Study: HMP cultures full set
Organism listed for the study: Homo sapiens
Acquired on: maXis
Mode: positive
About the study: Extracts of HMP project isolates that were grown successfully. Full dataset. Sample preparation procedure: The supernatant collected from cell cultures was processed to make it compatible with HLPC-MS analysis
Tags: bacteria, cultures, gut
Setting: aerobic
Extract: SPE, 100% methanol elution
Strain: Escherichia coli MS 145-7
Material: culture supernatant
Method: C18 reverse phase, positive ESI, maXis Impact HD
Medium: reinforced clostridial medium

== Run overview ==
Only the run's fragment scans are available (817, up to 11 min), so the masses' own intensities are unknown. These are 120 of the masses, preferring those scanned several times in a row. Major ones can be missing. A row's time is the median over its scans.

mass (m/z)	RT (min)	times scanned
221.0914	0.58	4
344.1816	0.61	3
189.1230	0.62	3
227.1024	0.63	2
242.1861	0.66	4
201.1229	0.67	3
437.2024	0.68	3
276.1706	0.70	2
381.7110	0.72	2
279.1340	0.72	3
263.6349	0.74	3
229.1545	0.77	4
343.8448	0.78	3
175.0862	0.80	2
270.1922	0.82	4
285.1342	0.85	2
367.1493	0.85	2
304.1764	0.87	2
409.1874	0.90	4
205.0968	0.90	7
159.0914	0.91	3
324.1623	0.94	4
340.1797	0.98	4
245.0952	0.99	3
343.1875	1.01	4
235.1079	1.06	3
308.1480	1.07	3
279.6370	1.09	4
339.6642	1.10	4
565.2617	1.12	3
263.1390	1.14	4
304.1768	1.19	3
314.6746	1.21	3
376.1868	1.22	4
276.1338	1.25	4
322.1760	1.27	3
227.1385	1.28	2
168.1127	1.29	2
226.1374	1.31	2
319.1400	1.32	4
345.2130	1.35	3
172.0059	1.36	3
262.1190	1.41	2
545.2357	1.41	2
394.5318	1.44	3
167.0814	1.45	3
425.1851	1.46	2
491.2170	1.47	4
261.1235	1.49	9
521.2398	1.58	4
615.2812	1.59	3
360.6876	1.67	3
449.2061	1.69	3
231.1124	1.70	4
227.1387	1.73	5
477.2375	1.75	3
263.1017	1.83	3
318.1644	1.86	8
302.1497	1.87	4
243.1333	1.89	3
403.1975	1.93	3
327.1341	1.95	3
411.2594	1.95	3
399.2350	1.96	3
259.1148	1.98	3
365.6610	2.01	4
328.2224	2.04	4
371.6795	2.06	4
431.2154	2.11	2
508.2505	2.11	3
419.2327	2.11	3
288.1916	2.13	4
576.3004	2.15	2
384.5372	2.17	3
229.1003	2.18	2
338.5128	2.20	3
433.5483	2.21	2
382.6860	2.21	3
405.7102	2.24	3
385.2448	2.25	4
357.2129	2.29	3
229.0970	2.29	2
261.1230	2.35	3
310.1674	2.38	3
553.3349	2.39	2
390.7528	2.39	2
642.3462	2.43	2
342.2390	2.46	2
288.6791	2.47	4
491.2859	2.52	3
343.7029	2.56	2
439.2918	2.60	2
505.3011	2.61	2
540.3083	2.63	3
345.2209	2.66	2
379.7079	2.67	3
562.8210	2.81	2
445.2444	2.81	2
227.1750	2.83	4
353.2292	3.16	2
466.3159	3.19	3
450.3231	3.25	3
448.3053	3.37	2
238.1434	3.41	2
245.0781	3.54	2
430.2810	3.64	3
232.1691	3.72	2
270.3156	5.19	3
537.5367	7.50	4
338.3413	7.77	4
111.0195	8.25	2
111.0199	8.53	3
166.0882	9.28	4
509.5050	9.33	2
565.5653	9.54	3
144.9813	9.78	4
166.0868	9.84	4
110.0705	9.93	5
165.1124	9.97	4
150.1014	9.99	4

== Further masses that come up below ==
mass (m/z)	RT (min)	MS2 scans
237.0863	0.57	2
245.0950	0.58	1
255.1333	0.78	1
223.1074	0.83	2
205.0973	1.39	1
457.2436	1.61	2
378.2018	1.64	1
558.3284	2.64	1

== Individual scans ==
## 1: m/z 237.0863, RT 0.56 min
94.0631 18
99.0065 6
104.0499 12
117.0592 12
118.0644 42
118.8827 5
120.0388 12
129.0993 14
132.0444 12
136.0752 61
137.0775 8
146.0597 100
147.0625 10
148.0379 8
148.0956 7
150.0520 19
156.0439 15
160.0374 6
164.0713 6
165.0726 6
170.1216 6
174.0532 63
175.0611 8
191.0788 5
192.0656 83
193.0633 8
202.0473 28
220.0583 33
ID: C11H12N2O4, [M+H]+: Formylkynurenine or an isomer (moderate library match). NC(CC(=O)c1ccccc1NC=O)C(=O)O. Class: Organooxygen compounds.
Fragment ions:
  99.0065 C4H3O3+ (C7H10N2O lost)
  104.0499 C7H6N+ (C4H7NO4 lost)
  118.0644 C8H8N+ (C3H5NO4 lost)
  132.0444 C8H6NO+ (C3H7NO3 lost)
  136.0752 C8H10NO+ (C3H3NO3 lost)
  146.0597 C9H8NO+ (C2H5NO3 lost)
  148.0379 C8H6NO2+ (C3H7NO2 lost)
  156.0439 C10H6NO+
  174.0532 C10H8NO2+ (CH5NO2 lost)
  192.0656 C10H10NO3+ (CH3NO lost)
  202.0473 C11H8NO3+ (H2O + NH3 lost)
  220.0583 C11H10NO4+ (NH3 lost)

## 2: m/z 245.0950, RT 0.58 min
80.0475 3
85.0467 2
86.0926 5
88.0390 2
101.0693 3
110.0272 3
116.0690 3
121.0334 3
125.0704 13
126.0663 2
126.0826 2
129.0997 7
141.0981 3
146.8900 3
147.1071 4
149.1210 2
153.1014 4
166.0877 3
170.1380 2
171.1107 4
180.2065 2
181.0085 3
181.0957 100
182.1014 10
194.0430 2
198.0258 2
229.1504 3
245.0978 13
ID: [M+H]+ of C10H16N2O3S; a weak lead is Cyclo(L-Pro-OMet), C[S+]([O-])CCC1NC(=O)C2CCCN2C1=O or something close to it. Class: Carboxylic acids and derivatives.
Fragment ions:
  125.0704 C6H9N2O+ (C4H8O2S lost)
  153.1014 C8H13N2O+ (C2H4O2S lost)
  181.0957 C9H13N2O2+ (CH4OS lost)

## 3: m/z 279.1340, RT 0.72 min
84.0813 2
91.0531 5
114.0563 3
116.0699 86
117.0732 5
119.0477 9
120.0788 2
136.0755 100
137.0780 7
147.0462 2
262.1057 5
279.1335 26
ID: Neutral formula C14H18N2O4 ([M+H]+); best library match tyrosyl-proline, SMILES NC(Cc1ccc(O)cc1)C(=O)N1CCCC1C(=O)O. Class: Carboxylic acids and derivatives.
Fragment ions:
  84.0813 C5H10N+ (C9H9NO4 lost)
  91.0531 C7H7+ benzyl/tropylium
  116.0699 C5H10NO2+ (C9H9NO2 lost)
  119.0477 C8H7O+ (C6H12N2O3 lost)
  136.0755 C8H10NO+ tyrosine immonium
  262.1057 C14H16NO4+ (NH3 lost)
  279.1335 precursor

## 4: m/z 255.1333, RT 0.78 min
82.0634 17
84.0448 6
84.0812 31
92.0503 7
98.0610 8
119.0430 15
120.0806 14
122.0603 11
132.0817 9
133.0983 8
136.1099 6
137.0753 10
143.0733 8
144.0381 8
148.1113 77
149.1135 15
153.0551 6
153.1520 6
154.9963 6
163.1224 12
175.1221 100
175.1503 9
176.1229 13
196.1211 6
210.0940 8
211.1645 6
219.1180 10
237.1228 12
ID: [M+H]+ of C12H18N2O4; a weak lead is pyrraline, NC(CCCCn1c(C=O)ccc1CO)C(=O)O or something close to it.
Fragment ions:
  84.0448 C4H6NO+ (C8H13NO3 lost)
  84.0812 C5H10N+ (C7H9NO4 lost)
  122.0603 C7H8NO+ (C5H11NO3 lost)
  148.1113 C10H14N+ (C2H5NO4 lost)
  163.1224 C10H15N2+ (C2H4O4 lost)
  175.1221 C11H15N2+ (CH4O4 lost)
  237.1228 C12H17N2O3+ (H2O lost)
Ranked candidates for C12H18N2O4 [M+H]+:
  pyrraline, NC(CCCCn1c(C=O)ccc1CO)C(=O)O: 43%
  other: 57%

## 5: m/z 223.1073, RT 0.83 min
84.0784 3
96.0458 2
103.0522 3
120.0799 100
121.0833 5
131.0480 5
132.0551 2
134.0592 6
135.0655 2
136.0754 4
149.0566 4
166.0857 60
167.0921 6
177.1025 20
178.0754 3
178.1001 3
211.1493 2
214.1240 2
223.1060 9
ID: [M+H]+ of Glycyl-L-phenylalanine (C11H14N2O3); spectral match. NCC(=O)NC(Cc1ccccc1)C(=O)O. Belongs to Organic acids and derivatives > Carboxylic acids and derivatives.
Fragment ions:
  131.0480 C9H7O+ (C2H8N2O2 lost)
  166.0857 C9H12NO2+ (C2H3NO lost)
  177.1025 C10H13N2O+ (CH2O2 lost)
  223.1060 precursor

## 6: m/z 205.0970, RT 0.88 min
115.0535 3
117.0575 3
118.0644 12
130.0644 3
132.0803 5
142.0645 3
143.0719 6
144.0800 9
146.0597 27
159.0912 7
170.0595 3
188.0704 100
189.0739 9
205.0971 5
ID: [M+H]+ of Tryptophan (C11H12N2O2); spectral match. NC(Cc1c[nH]c2ccccc12)C(=O)O The isomer O=C(O)CNCc1c[nH]c2ccccc12 fits about as well. Compound class: Organoheterocyclic compounds / Indoles and derivatives.
Fragment ions:
  115.0535 C9H7+ (C2H6N2O2 lost)
  118.0644 C8H8N+ (C3H5NO2 lost)
  130.0644 C9H8N+ (C2H5NO2 lost)
  132.0803 C9H10N+ (C2H3NO2 lost)
  142.0645 C10H8N+ (CH5NO2 lost)
  144.0800 C10H10N+ (CH3NO2 lost)
  146.0597 C9H8NO+ (C2H5NO lost)
  159.0912 C10H11N2+ (CH2O2 lost)
  170.0595 C11H8NO+ (H2O + NH3 lost)
  188.0704 C11H10NO2+ (NH3 lost)
  205.0971 precursor

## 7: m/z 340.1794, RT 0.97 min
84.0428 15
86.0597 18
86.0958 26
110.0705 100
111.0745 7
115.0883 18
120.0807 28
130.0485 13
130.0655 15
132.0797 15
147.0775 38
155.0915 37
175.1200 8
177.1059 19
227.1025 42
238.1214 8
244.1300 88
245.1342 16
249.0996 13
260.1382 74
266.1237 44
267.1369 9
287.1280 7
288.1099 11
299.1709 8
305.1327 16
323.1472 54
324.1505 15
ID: [M+H]+ of C18H21N5O2; a weak lead is Alogliptin, Cn1c(=O)cc(N2CCCC(N)C2)n(Cc2ccccc2C#N)c1=O or something close to it. This scan alone may not settle the call.
Fragment ions:
  86.0597 C4H8NO+
  86.0958 C5H12N+
  110.0705 C5H8N3+
  130.0655 C9H8N+
  132.0797 C9H10N+
  147.0775 C8H9N3+•
  155.0915 C6H11N4O+ (C12H11NO lost)
  227.1025 C13H13N3O+•
  238.1214 C16H16NO+ (C2H6N4O lost)
  244.1300 C13H16N4O+•
  260.1382 C14H18N3O2+ (C4H4N2 lost)
  287.1280 C18H15N4+ (2 H2O + NH3 lost)
  323.1472 C18H19N4O2+ (NH3 lost)
Ranked candidates for C18H21N5O2 [M+H]+:
  Alogliptin, Cn1c(=O)cc(N2CCCC(N)C2)n(Cc2ccccc2C#N)c1=O: 35%
  other: 65%

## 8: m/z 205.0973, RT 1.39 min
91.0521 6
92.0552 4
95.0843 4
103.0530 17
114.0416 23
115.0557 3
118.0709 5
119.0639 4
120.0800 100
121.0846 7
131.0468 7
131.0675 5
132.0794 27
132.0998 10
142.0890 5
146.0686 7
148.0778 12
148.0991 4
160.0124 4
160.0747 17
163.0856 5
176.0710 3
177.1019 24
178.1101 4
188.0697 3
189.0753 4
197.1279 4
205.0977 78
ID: [M+H]+ of C11H12N2O2; a weak lead is O=C1CNC(=O)C(Cc2ccccc2)N1 or something close to it. Class: Carboxylic acids and derivatives.
Fragment ions:
  103.0530 C8H7+ (C3H6N2O2 lost)
  132.0794 C9H10N+ (C2H3NO2 lost)
  160.0747 C10H10NO+ (CH3NO lost)
  163.0856 C9H11N2O+ (C2H2O lost)
  177.1019 C10H13N2O+ (CO lost)
  205.0977 precursor

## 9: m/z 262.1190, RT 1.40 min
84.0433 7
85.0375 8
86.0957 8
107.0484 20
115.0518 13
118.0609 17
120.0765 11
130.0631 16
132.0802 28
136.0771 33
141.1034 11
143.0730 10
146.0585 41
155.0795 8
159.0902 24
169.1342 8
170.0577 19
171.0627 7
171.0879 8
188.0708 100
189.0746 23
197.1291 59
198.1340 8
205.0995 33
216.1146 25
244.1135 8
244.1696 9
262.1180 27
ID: Likely Glycyl-tryptophan, NCC(=O)NC(Cc1c[nH]c2ccccc12)C(=O)O or a close isomer (C13H15N3O3, [M+H]+). Class: Carboxylic acids and derivatives. This scan alone may not settle the call.
Fragment ions:
  84.0433 C4H6NO+ (C9H10N2O2 lost)
  86.0957 C5H12N+ (C8H4N2O3 lost)
  107.0484 C7H7O+ (C6H9N3O2 lost)
  118.0609 C3H8N3O2+ (C10H8O lost)
  132.0802 C9H10N+ (C4H6N2O3 lost)
  146.0585 C9H8NO+ (C4H8N2O2 lost)
  155.0795 C7H11N2O2+ (C6H5NO lost)
  159.0902 C10H11N2+ (C3H5NO3 lost)
  188.0708 C11H10NO2+ (C2H6N2O lost)
  262.1180 precursor

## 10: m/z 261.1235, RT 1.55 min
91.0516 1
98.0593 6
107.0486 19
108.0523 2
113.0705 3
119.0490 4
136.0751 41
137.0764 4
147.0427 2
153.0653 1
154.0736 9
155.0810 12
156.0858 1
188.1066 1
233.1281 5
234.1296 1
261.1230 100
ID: cyclo(tyrosyl-prolyl), C14H16N2O3, [M+H]+, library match (level 2). SMILES O=C1C(Cc2ccc(O)cc2)N=C(O)C2CCCN12. Belongs to Carboxylic acids and derivatives.
Fragment ions:
  98.0593 C5H8NO+ (C9H9NO2 lost)
  107.0486 C7H7O+ hydroxybenzyl
  113.0705 C5H9N2O+ (C9H8O2 lost)
  119.0490 C8H7O+ (C6H10N2O2 lost)
  136.0751 C8H10NO+ tyrosine immonium
  147.0427 C9H7O2+ (C5H10N2O lost)
  153.0653 C7H9N2O2+ (C7H8O lost)
  154.0736 C7H10N2O2+•
  155.0810 C7H11N2O2+ (C7H6O lost)
  188.1066 C12H14NO+ (C2H3NO2 lost)
  233.1281 C13H17N2O2+ (CO lost)
  261.1230 precursor

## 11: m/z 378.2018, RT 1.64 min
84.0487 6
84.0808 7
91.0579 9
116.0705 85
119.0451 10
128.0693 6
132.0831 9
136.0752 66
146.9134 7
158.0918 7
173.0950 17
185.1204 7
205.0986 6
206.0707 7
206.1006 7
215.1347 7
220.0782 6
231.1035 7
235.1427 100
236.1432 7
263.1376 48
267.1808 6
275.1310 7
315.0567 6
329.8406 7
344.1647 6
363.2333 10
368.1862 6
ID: [M+H]+ of C19H27N3O5; a weak lead is Tyr-Val-Pro, CC(C)C(NC(=O)C(N)Cc1ccc(O)cc1)C(=O)N1CCCC1C(=O)O or something close to it. Class: Carboxylic acids and derivatives.
Fragment ions:
  84.0808 C5H10N+
  116.0705 C5H10NO2+
  119.0451 C3H7N2O3+
  128.0693 C6H10NO2+
  136.0752 C8H10NO+
  158.0918 C6H12N3O2+
  173.0950 C12H13O+
  205.0986 C16H13+
  206.0707 C13H8N3+
  206.1006 C8H16NO5+ (C11H12N2 lost)
  235.1427 C13H19N2O2+ (C6H9NO3 lost)
  263.1376 C14H19N2O3+ (C5H9NO2 lost)

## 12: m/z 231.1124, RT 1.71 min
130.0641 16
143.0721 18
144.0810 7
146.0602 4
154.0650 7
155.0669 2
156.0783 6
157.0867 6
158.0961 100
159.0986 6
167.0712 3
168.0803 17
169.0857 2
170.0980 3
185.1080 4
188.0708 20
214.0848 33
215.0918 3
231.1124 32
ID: Tetrahydroharman-3-carboxylic acid, C13H14N2O2, [M+H]+, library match (level 2). SMILES CC1NC(C(=O)O)Cc2c1[nH]c1ccccc21. (Alkaloids and derivatives / Harmala alkaloids).
Fragment ions:
  130.0641 C9H8N+ indolylmethyl (quinolinium)
  143.0721 C10H9N+•
  144.0810 C10H10N+ (C3H5NO2 lost)
  146.0602 C9H8NO+ (C4H7NO lost)
  154.0650 C11H8N+ (C2H7NO2 lost)
  158.0961 C11H12N+ (C2H3NO2 lost)
  168.0803 C12H10N+ (CH5NO2 lost)
  188.0708 C11H10NO2+ (C2H5N lost)
  214.0848 C13H12NO2+ (NH3 lost)
  231.1124 precursor

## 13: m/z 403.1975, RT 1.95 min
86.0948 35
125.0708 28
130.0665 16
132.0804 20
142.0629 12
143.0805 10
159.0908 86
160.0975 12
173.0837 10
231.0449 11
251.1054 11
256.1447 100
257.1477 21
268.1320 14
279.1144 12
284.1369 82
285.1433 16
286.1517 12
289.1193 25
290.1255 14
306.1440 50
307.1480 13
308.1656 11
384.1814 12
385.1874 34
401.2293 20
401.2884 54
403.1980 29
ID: [M+H]+ of C20H26N4O5; a weak lead is CC(O)C(NC(=O)C(Cc1c[nH]c2ccccc12)NC(=O)C1CCCN1)C(=O)O or something close to it. Class: Carboxylic acids and derivatives.
Fragment ions:
  86.0948 C5H12N+
  125.0708 C6H9N2O+
  132.0804 C9H10N+
  143.0805 C6H11N2O2+
  159.0908 C10H11N2+
  160.0975 C10H12N2+•
  173.0837 C11H11NO+•
  251.1054 C17H15O2+ (C3H12N4O3 lost)
  268.1320 C17H18NO2+ (C3H9N3O3 lost)
  284.1369 C16H18N3O2+ (C4H9NO3 lost)
  285.1433 C13H21N2O5+ (C7H6N2 lost)
  286.1517 C16H20N3O2+ (C4H7NO3 lost)
  289.1193 C18H15N3O+•
  290.1255 C18H16N3O+
  306.1440 C15H20N3O4+ (C5H7NO lost)
  385.1874 C20H25N4O4+ (H2O lost)
  403.1980 precursor

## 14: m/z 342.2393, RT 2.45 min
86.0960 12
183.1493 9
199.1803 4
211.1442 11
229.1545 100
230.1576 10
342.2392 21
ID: Putatively diprotin A (C17H31N3O4, [M+H]+): CCC(C)C(N)C(=O)N1CCCC1C(=O)NC(C(=O)O)C(C)CC Isomers are not excluded. Belongs to Organic acids and derivatives > Carboxylic acids and derivatives.
Fragment ions:
  86.0960 C5H12N+
  183.1493 C10H19N2O+ (C7H13NO3 lost)
  211.1442 C11H19N2O2+ (C6H13NO2 lost)
  229.1545 C11H21N2O3+ (C6H11NO lost)
  342.2392 precursor

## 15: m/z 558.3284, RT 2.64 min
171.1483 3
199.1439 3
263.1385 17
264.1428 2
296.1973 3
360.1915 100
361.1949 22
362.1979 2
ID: Likely CC(C)C(N)C(=O)NC(C(=O)N1CCCC1C(=O)N1CCCC1C(=O)NC(Cc1ccccc1)C(=O)O)C(C)C or a close isomer (C29H43N5O6, [M+H]+). Class: Polypeptides.
Fragment ions:
  263.1385 C14H19N2O3+
  360.1915 C19H26N3O4+ (C10H18N2O2 lost)

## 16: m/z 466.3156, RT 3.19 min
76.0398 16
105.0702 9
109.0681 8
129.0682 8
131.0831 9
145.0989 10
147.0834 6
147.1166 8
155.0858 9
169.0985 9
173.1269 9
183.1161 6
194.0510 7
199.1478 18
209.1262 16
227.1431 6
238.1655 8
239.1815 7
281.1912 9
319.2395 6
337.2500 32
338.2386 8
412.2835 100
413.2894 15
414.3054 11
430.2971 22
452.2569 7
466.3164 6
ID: glycocholic acid, CC(CCC(=O)NCC(=O)O)C1CCC2C3C(O)CC4CC(O)CCC4(C)C3CC(O)C12C or a close isomer (C26H43NO6, [M+H]+). Class: Steroids and steroid derivatives.
Fragment ions:
  76.0398 C2H6NO2+
  105.0702 C8H9+
  129.0682 C10H9+
  147.1166 C11H15+
  155.0858 C12H11+
  183.1161 C14H15+
  199.1478 C15H19+
  227.1431 C16H19O+
  319.2395 C24H31+
  337.2500 C24H33O+
  412.2835 C26H38NO3+ (3 H2O lost)
  466.3164 precursor
Ranked candidates for C26H43NO6 [M+H]+:
  glycocholic acid, CC(CCC(=O)NCC(=O)O)C1CCC2C3C(O)CC4CC(O)CCC4(C)C3CC(O)C12C: 44%
  CC(CCC(=O)NCC(=O)O)C1CCC2C3(O)CCC4CC(O)CCC4(C)C3CC(O)C12C: 10%
  glycohyocholic acid, CC(CCC(=O)NCC(=O)O)C1CCC2C3C(O)C(O)C4CC(O)CCC4(C)C3CCC12C: 5%
  CC(CCC(=O)NCC(=O)O)C1CCC2C3CC(O)C4C(O)CCCC4(C)C3CC(O)C12C: 3%
  other: 38%

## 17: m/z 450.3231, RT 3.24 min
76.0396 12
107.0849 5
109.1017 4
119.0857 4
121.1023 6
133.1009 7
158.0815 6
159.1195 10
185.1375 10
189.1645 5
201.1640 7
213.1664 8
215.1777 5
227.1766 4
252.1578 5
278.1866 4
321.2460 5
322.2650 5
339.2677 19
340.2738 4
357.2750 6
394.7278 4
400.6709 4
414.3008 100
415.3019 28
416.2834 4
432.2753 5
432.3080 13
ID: C26H43NO5, [M+H]+: Glycoursodeoxycholic acid or an isomer (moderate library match). CC(CCC(=O)NCC(=O)O)C1CCC2C3C(O)CC4CC(O)CCC4(C)C3CCC12C The isomer Glycohyodeoxycholic acid (CC(CCC(=O)NCC(=O)O)C1CCC2C3CC(O)C4CC(O)CCC4(C)C3CCC12C) fits about as well. (Lipids and lipid-like molecules / Steroids and steroid derivatives).
Fragment ions:
  158.0815 C7H12NO3+
  201.1640 C15H21+
  215.1777 C16H23+
  252.1578 C14H22NO3+ (C12H22O2 lost)
  339.2677 C24H35O+
  414.3008 C26H40NO3+ (2 H2O lost)
  432.3080 C26H42NO4+ (H2O lost)

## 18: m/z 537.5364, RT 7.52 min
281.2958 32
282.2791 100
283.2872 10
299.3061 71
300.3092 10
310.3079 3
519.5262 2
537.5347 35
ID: [M+H]+ of C34H68N2O2; a weak lead is N-[2-(hexadecanoylamino)ethyl]hexadecanamide, CCCCCCCCCCCCCCCC(=O)NCCNC(=O)CCCCCCCCCCCCCCC or something close to it. Class: Fatty Acyls.
Fragment ions:
  281.2958 C18H37N2+
  282.2791 C18H36NO+
  299.3061 C18H39N2O+
  537.5347 precursor

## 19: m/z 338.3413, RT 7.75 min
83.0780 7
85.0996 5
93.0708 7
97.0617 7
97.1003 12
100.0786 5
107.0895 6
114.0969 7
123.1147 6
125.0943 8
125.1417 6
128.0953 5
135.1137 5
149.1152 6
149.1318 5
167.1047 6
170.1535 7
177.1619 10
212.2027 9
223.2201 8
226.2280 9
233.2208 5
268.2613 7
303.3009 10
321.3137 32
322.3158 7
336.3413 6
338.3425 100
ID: Probably FA 22:1 amide, C22H43NO, as [M+H]+.

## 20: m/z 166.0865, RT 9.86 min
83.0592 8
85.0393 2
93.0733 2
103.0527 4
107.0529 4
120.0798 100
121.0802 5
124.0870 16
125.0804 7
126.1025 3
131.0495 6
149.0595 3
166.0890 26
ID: Likely Phenylalanine, NC(Cc1ccccc1)C(=O)O (C9H11NO2, [M+H]+). Class: Carboxylic acids and derivatives.
Fragment ions:
  131.0495 C9H7O+ (H2O + NH3 lost)
Ranked candidates for C9H11NO2 [M+H]+:
  Phenylalanine, NC(Cc1ccccc1)C(=O)O: 89%
  other: 11%

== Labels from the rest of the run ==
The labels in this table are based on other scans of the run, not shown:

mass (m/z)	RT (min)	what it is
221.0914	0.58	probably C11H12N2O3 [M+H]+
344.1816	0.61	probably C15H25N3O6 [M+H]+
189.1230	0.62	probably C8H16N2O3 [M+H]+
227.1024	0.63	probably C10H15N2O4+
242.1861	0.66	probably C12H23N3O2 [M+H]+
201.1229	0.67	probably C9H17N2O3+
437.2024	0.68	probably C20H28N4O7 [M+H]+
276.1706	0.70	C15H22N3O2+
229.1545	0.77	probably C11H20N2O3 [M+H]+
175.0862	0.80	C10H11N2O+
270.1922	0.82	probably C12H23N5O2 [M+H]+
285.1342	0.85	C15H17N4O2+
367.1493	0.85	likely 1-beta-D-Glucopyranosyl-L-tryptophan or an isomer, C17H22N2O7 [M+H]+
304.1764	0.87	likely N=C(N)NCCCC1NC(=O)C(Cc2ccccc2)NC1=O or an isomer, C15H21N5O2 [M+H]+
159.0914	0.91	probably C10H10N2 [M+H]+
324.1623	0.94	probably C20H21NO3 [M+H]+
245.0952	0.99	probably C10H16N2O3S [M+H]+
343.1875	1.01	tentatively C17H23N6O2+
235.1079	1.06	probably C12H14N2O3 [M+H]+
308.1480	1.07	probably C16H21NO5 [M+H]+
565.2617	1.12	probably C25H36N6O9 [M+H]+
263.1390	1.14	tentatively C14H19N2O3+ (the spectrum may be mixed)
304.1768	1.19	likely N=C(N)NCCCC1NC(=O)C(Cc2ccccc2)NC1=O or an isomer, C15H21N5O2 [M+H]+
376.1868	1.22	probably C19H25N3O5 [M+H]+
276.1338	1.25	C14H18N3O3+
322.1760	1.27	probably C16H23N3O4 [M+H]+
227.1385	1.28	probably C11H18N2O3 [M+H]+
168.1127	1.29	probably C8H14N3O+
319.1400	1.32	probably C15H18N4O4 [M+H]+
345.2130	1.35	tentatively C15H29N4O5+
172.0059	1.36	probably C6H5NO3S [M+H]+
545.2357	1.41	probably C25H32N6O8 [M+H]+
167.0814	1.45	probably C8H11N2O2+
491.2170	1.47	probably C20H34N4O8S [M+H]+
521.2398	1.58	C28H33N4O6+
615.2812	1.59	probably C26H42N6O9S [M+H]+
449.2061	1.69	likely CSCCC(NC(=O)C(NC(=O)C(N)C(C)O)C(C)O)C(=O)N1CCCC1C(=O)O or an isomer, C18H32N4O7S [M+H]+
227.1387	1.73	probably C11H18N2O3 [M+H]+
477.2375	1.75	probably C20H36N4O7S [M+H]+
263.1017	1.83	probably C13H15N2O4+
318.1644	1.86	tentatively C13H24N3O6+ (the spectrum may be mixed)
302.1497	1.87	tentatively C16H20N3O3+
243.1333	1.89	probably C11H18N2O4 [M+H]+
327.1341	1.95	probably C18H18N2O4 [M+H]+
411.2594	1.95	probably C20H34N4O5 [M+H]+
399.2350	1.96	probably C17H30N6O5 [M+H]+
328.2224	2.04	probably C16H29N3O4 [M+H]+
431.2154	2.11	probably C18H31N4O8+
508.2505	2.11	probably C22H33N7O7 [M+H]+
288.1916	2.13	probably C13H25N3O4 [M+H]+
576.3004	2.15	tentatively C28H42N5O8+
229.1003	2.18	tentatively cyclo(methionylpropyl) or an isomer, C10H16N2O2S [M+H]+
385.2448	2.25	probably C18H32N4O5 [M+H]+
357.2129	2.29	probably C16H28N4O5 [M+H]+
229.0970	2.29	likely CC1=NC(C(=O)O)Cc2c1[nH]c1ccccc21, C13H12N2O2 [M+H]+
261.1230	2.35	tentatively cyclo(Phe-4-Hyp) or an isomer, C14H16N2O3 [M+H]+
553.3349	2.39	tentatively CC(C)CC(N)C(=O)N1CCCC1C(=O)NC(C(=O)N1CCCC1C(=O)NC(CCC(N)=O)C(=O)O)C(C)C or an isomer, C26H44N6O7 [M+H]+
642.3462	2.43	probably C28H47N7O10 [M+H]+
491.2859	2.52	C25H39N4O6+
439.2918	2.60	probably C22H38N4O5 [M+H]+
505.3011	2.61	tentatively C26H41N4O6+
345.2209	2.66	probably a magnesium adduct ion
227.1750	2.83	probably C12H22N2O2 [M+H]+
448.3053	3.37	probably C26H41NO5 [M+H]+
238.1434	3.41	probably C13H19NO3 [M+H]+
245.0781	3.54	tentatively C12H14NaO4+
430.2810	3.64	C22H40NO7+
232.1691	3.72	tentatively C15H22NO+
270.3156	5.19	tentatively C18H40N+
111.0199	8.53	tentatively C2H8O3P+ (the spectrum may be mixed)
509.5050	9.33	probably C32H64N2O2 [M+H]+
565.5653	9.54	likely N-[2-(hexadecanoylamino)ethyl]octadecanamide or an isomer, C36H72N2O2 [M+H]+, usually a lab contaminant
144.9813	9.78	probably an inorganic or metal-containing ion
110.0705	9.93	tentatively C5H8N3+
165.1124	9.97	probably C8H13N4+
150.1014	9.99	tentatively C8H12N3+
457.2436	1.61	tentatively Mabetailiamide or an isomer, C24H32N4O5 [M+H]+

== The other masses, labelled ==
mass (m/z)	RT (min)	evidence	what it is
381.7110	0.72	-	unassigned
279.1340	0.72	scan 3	putatively tyrosyl-proline, C14H18N2O4 [M+H]+
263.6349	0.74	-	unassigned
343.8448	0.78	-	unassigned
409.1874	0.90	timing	probably [2M+H]+ of the molecule that gives 205.0968 (putatively Tryptophan or an isomer)
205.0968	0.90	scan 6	putatively Tryptophan or an isomer, C11H12N2O2 [M+H]+
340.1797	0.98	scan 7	tentatively Alogliptin or an isomer, C18H21N5O2 [M+H]+
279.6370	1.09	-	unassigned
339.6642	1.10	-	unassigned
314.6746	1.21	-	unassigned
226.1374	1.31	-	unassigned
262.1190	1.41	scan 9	likely Glycyl-tryptophan or an isomer, C13H15N3O3 [M+H]+
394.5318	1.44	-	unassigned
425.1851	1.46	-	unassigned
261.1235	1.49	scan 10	putatively cyclo(tyrosyl-prolyl), C14H16N2O3 [M+H]+
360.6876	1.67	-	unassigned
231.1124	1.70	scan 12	putatively Tetrahydroharman-3-carboxylic acid, C13H14N2O2 [M+H]+
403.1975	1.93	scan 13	tentatively CC(O)C(NC(=O)C(Cc1c[nH]c2ccccc12)NC(=O)C1CCCN1)C(=O)O or an isomer, C20H26N4O5 [M+H]+
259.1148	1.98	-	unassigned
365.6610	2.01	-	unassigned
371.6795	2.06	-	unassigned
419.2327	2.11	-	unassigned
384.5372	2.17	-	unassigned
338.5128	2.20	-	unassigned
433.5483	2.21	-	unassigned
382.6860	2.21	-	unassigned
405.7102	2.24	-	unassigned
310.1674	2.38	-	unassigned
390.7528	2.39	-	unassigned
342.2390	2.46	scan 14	putatively diprotin A or an isomer, C17H31N3O4 [M+H]+
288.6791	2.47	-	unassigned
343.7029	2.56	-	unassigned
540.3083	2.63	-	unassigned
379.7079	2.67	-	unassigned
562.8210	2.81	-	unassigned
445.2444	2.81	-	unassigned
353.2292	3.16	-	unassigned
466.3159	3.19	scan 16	glycocholic acid or an isomer, C26H43NO6 [M+H]+
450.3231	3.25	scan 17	tentatively Glycoursodeoxycholic acid or an isomer, C26H43NO5 [M+H]+
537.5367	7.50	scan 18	tentatively N-[2-(hexadecanoylamino)ethyl]hexadecanamide or an isomer, C34H68N2O2 [M+H]+, usually a lab contaminant
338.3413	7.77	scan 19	likely FA 22:1 amide, C22H43NO [M+H]+, usually a lab contaminant
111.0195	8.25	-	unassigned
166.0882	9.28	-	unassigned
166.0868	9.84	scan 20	likely Phenylalanine, C9H11NO2 [M+H]+
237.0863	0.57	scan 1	tentatively Formylkynurenine or an isomer, C11H12N2O4 [M+H]+
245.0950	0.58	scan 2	tentatively Cyclo(L-Pro-OMet) or an isomer, C10H16N2O3S [M+H]+
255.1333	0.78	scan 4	tentatively pyrraline or an isomer, C12H18N2O4 [M+H]+
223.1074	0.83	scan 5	putatively Glycyl-L-phenylalanine, C11H14N2O3 [M+H]+
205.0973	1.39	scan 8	tentatively O=C1CNC(=O)C(Cc2ccccc2)N1 or an isomer, C11H12N2O2 [M+H]+
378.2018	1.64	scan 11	tentatively Tyr-Val-Pro or an isomer, C19H27N3O5 [M+H]+
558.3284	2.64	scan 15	likely CC(C)C(N)C(=O)NC(C(=O)N1CCCC1C(=O)N1CCCC1C(=O)NC(Cc1ccccc1)C(=O)O)C(C)C or an isomer, C29H43N5O6 [M+H]+

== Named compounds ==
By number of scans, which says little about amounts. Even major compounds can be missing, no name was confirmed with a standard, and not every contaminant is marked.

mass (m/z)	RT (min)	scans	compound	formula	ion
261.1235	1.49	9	putatively cyclo(tyrosyl-prolyl)	C14H16N2O3	[M+H]+
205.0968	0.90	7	putatively Tryptophan or an isomer	C11H12N2O2	[M+H]+
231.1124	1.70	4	putatively Tetrahydroharman-3-carboxylic acid	C13H14N2O2	[M+H]+
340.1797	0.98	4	tentatively Alogliptin or an isomer	C18H21N5O2	[M+H]+
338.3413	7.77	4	likely FA 22:1 amide, usually a lab contaminant	C22H43NO	[M+H]+
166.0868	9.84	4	likely Phenylalanine	C9H11NO2	[M+H]+
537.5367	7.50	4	tentatively N-[2-(hexadecanoylamino)ethyl]hexadecanamide or an isomer, usually a lab contaminant	C34H68N2O2	[M+H]+
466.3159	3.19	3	glycocholic acid or an isomer	C26H43NO6	[M+H]+
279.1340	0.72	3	putatively tyrosyl-proline	C14H18N2O4	[M+H]+
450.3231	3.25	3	tentatively Glycoursodeoxycholic acid or an isomer	C26H43NO5	[M+H]+
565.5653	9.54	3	likely N-[2-(hexadecanoylamino)ethyl]octadecanamide or an isomer, usually a lab contaminant	C36H72N2O2	[M+H]+
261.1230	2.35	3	tentatively cyclo(Phe-4-Hyp) or an isomer	C14H16N2O3	[M+H]+
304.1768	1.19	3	likely N=C(N)NCCCC1NC(=O)C(Cc2ccccc2)NC1=O or an isomer	C15H21N5O2	[M+H]+
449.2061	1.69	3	likely CSCCC(NC(=O)C(NC(=O)C(N)C(C)O)C(C)O)C(=O)N1CCCC1C(=O)O or an isomer	C18H32N4O7S	[M+H]+
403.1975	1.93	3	tentatively CC(O)C(NC(=O)C(Cc1c[nH]c2ccccc12)NC(=O)C1CCCN1)C(=O)O or an isomer	C20H26N4O5	[M+H]+
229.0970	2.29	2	likely CC1=NC(C(=O)O)Cc2c1[nH]c1ccccc21	C13H12N2O2	[M+H]+
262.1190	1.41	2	likely Glycyl-tryptophan or an isomer	C13H15N3O3	[M+H]+
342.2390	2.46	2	putatively diprotin A or an isomer	C17H31N3O4	[M+H]+
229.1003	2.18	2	tentatively cyclo(methionylpropyl) or an isomer	C10H16N2O2S	[M+H]+
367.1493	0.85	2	likely 1-beta-D-Glucopyranosyl-L-tryptophan or an isomer	C17H22N2O7	[M+H]+
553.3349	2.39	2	tentatively CC(C)CC(N)C(=O)N1CCCC1C(=O)NC(C(=O)N1CCCC1C(=O)NC(CCC(N)=O)C(=O)O)C(C)C or an isomer	C26H44N6O7	[M+H]+
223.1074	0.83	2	putatively Glycyl-L-phenylalanine	C11H14N2O3	[M+H]+
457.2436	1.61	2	tentatively Mabetailiamide or an isomer	C24H32N4O5	[M+H]+
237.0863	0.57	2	tentatively Formylkynurenine or an isomer	C11H12N2O4	[M+H]+
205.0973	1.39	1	tentatively O=C1CNC(=O)C(Cc2ccccc2)N1 or an isomer	C11H12N2O2	[M+H]+
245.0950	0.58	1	tentatively Cyclo(L-Pro-OMet) or an isomer	C10H16N2O3S	[M+H]+
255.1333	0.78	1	tentatively pyrraline or an isomer	C12H18N2O4	[M+H]+
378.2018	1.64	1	tentatively Tyr-Val-Pro or an isomer	C19H27N3O5	[M+H]+
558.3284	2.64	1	likely CC(C)C(N)C(=O)NC(C(=O)N1CCCC1C(=O)N1CCCC1C(=O)NC(Cc1ccccc1)C(=O)O)C(C)C or an isomer	C29H43N5O6	[M+H]+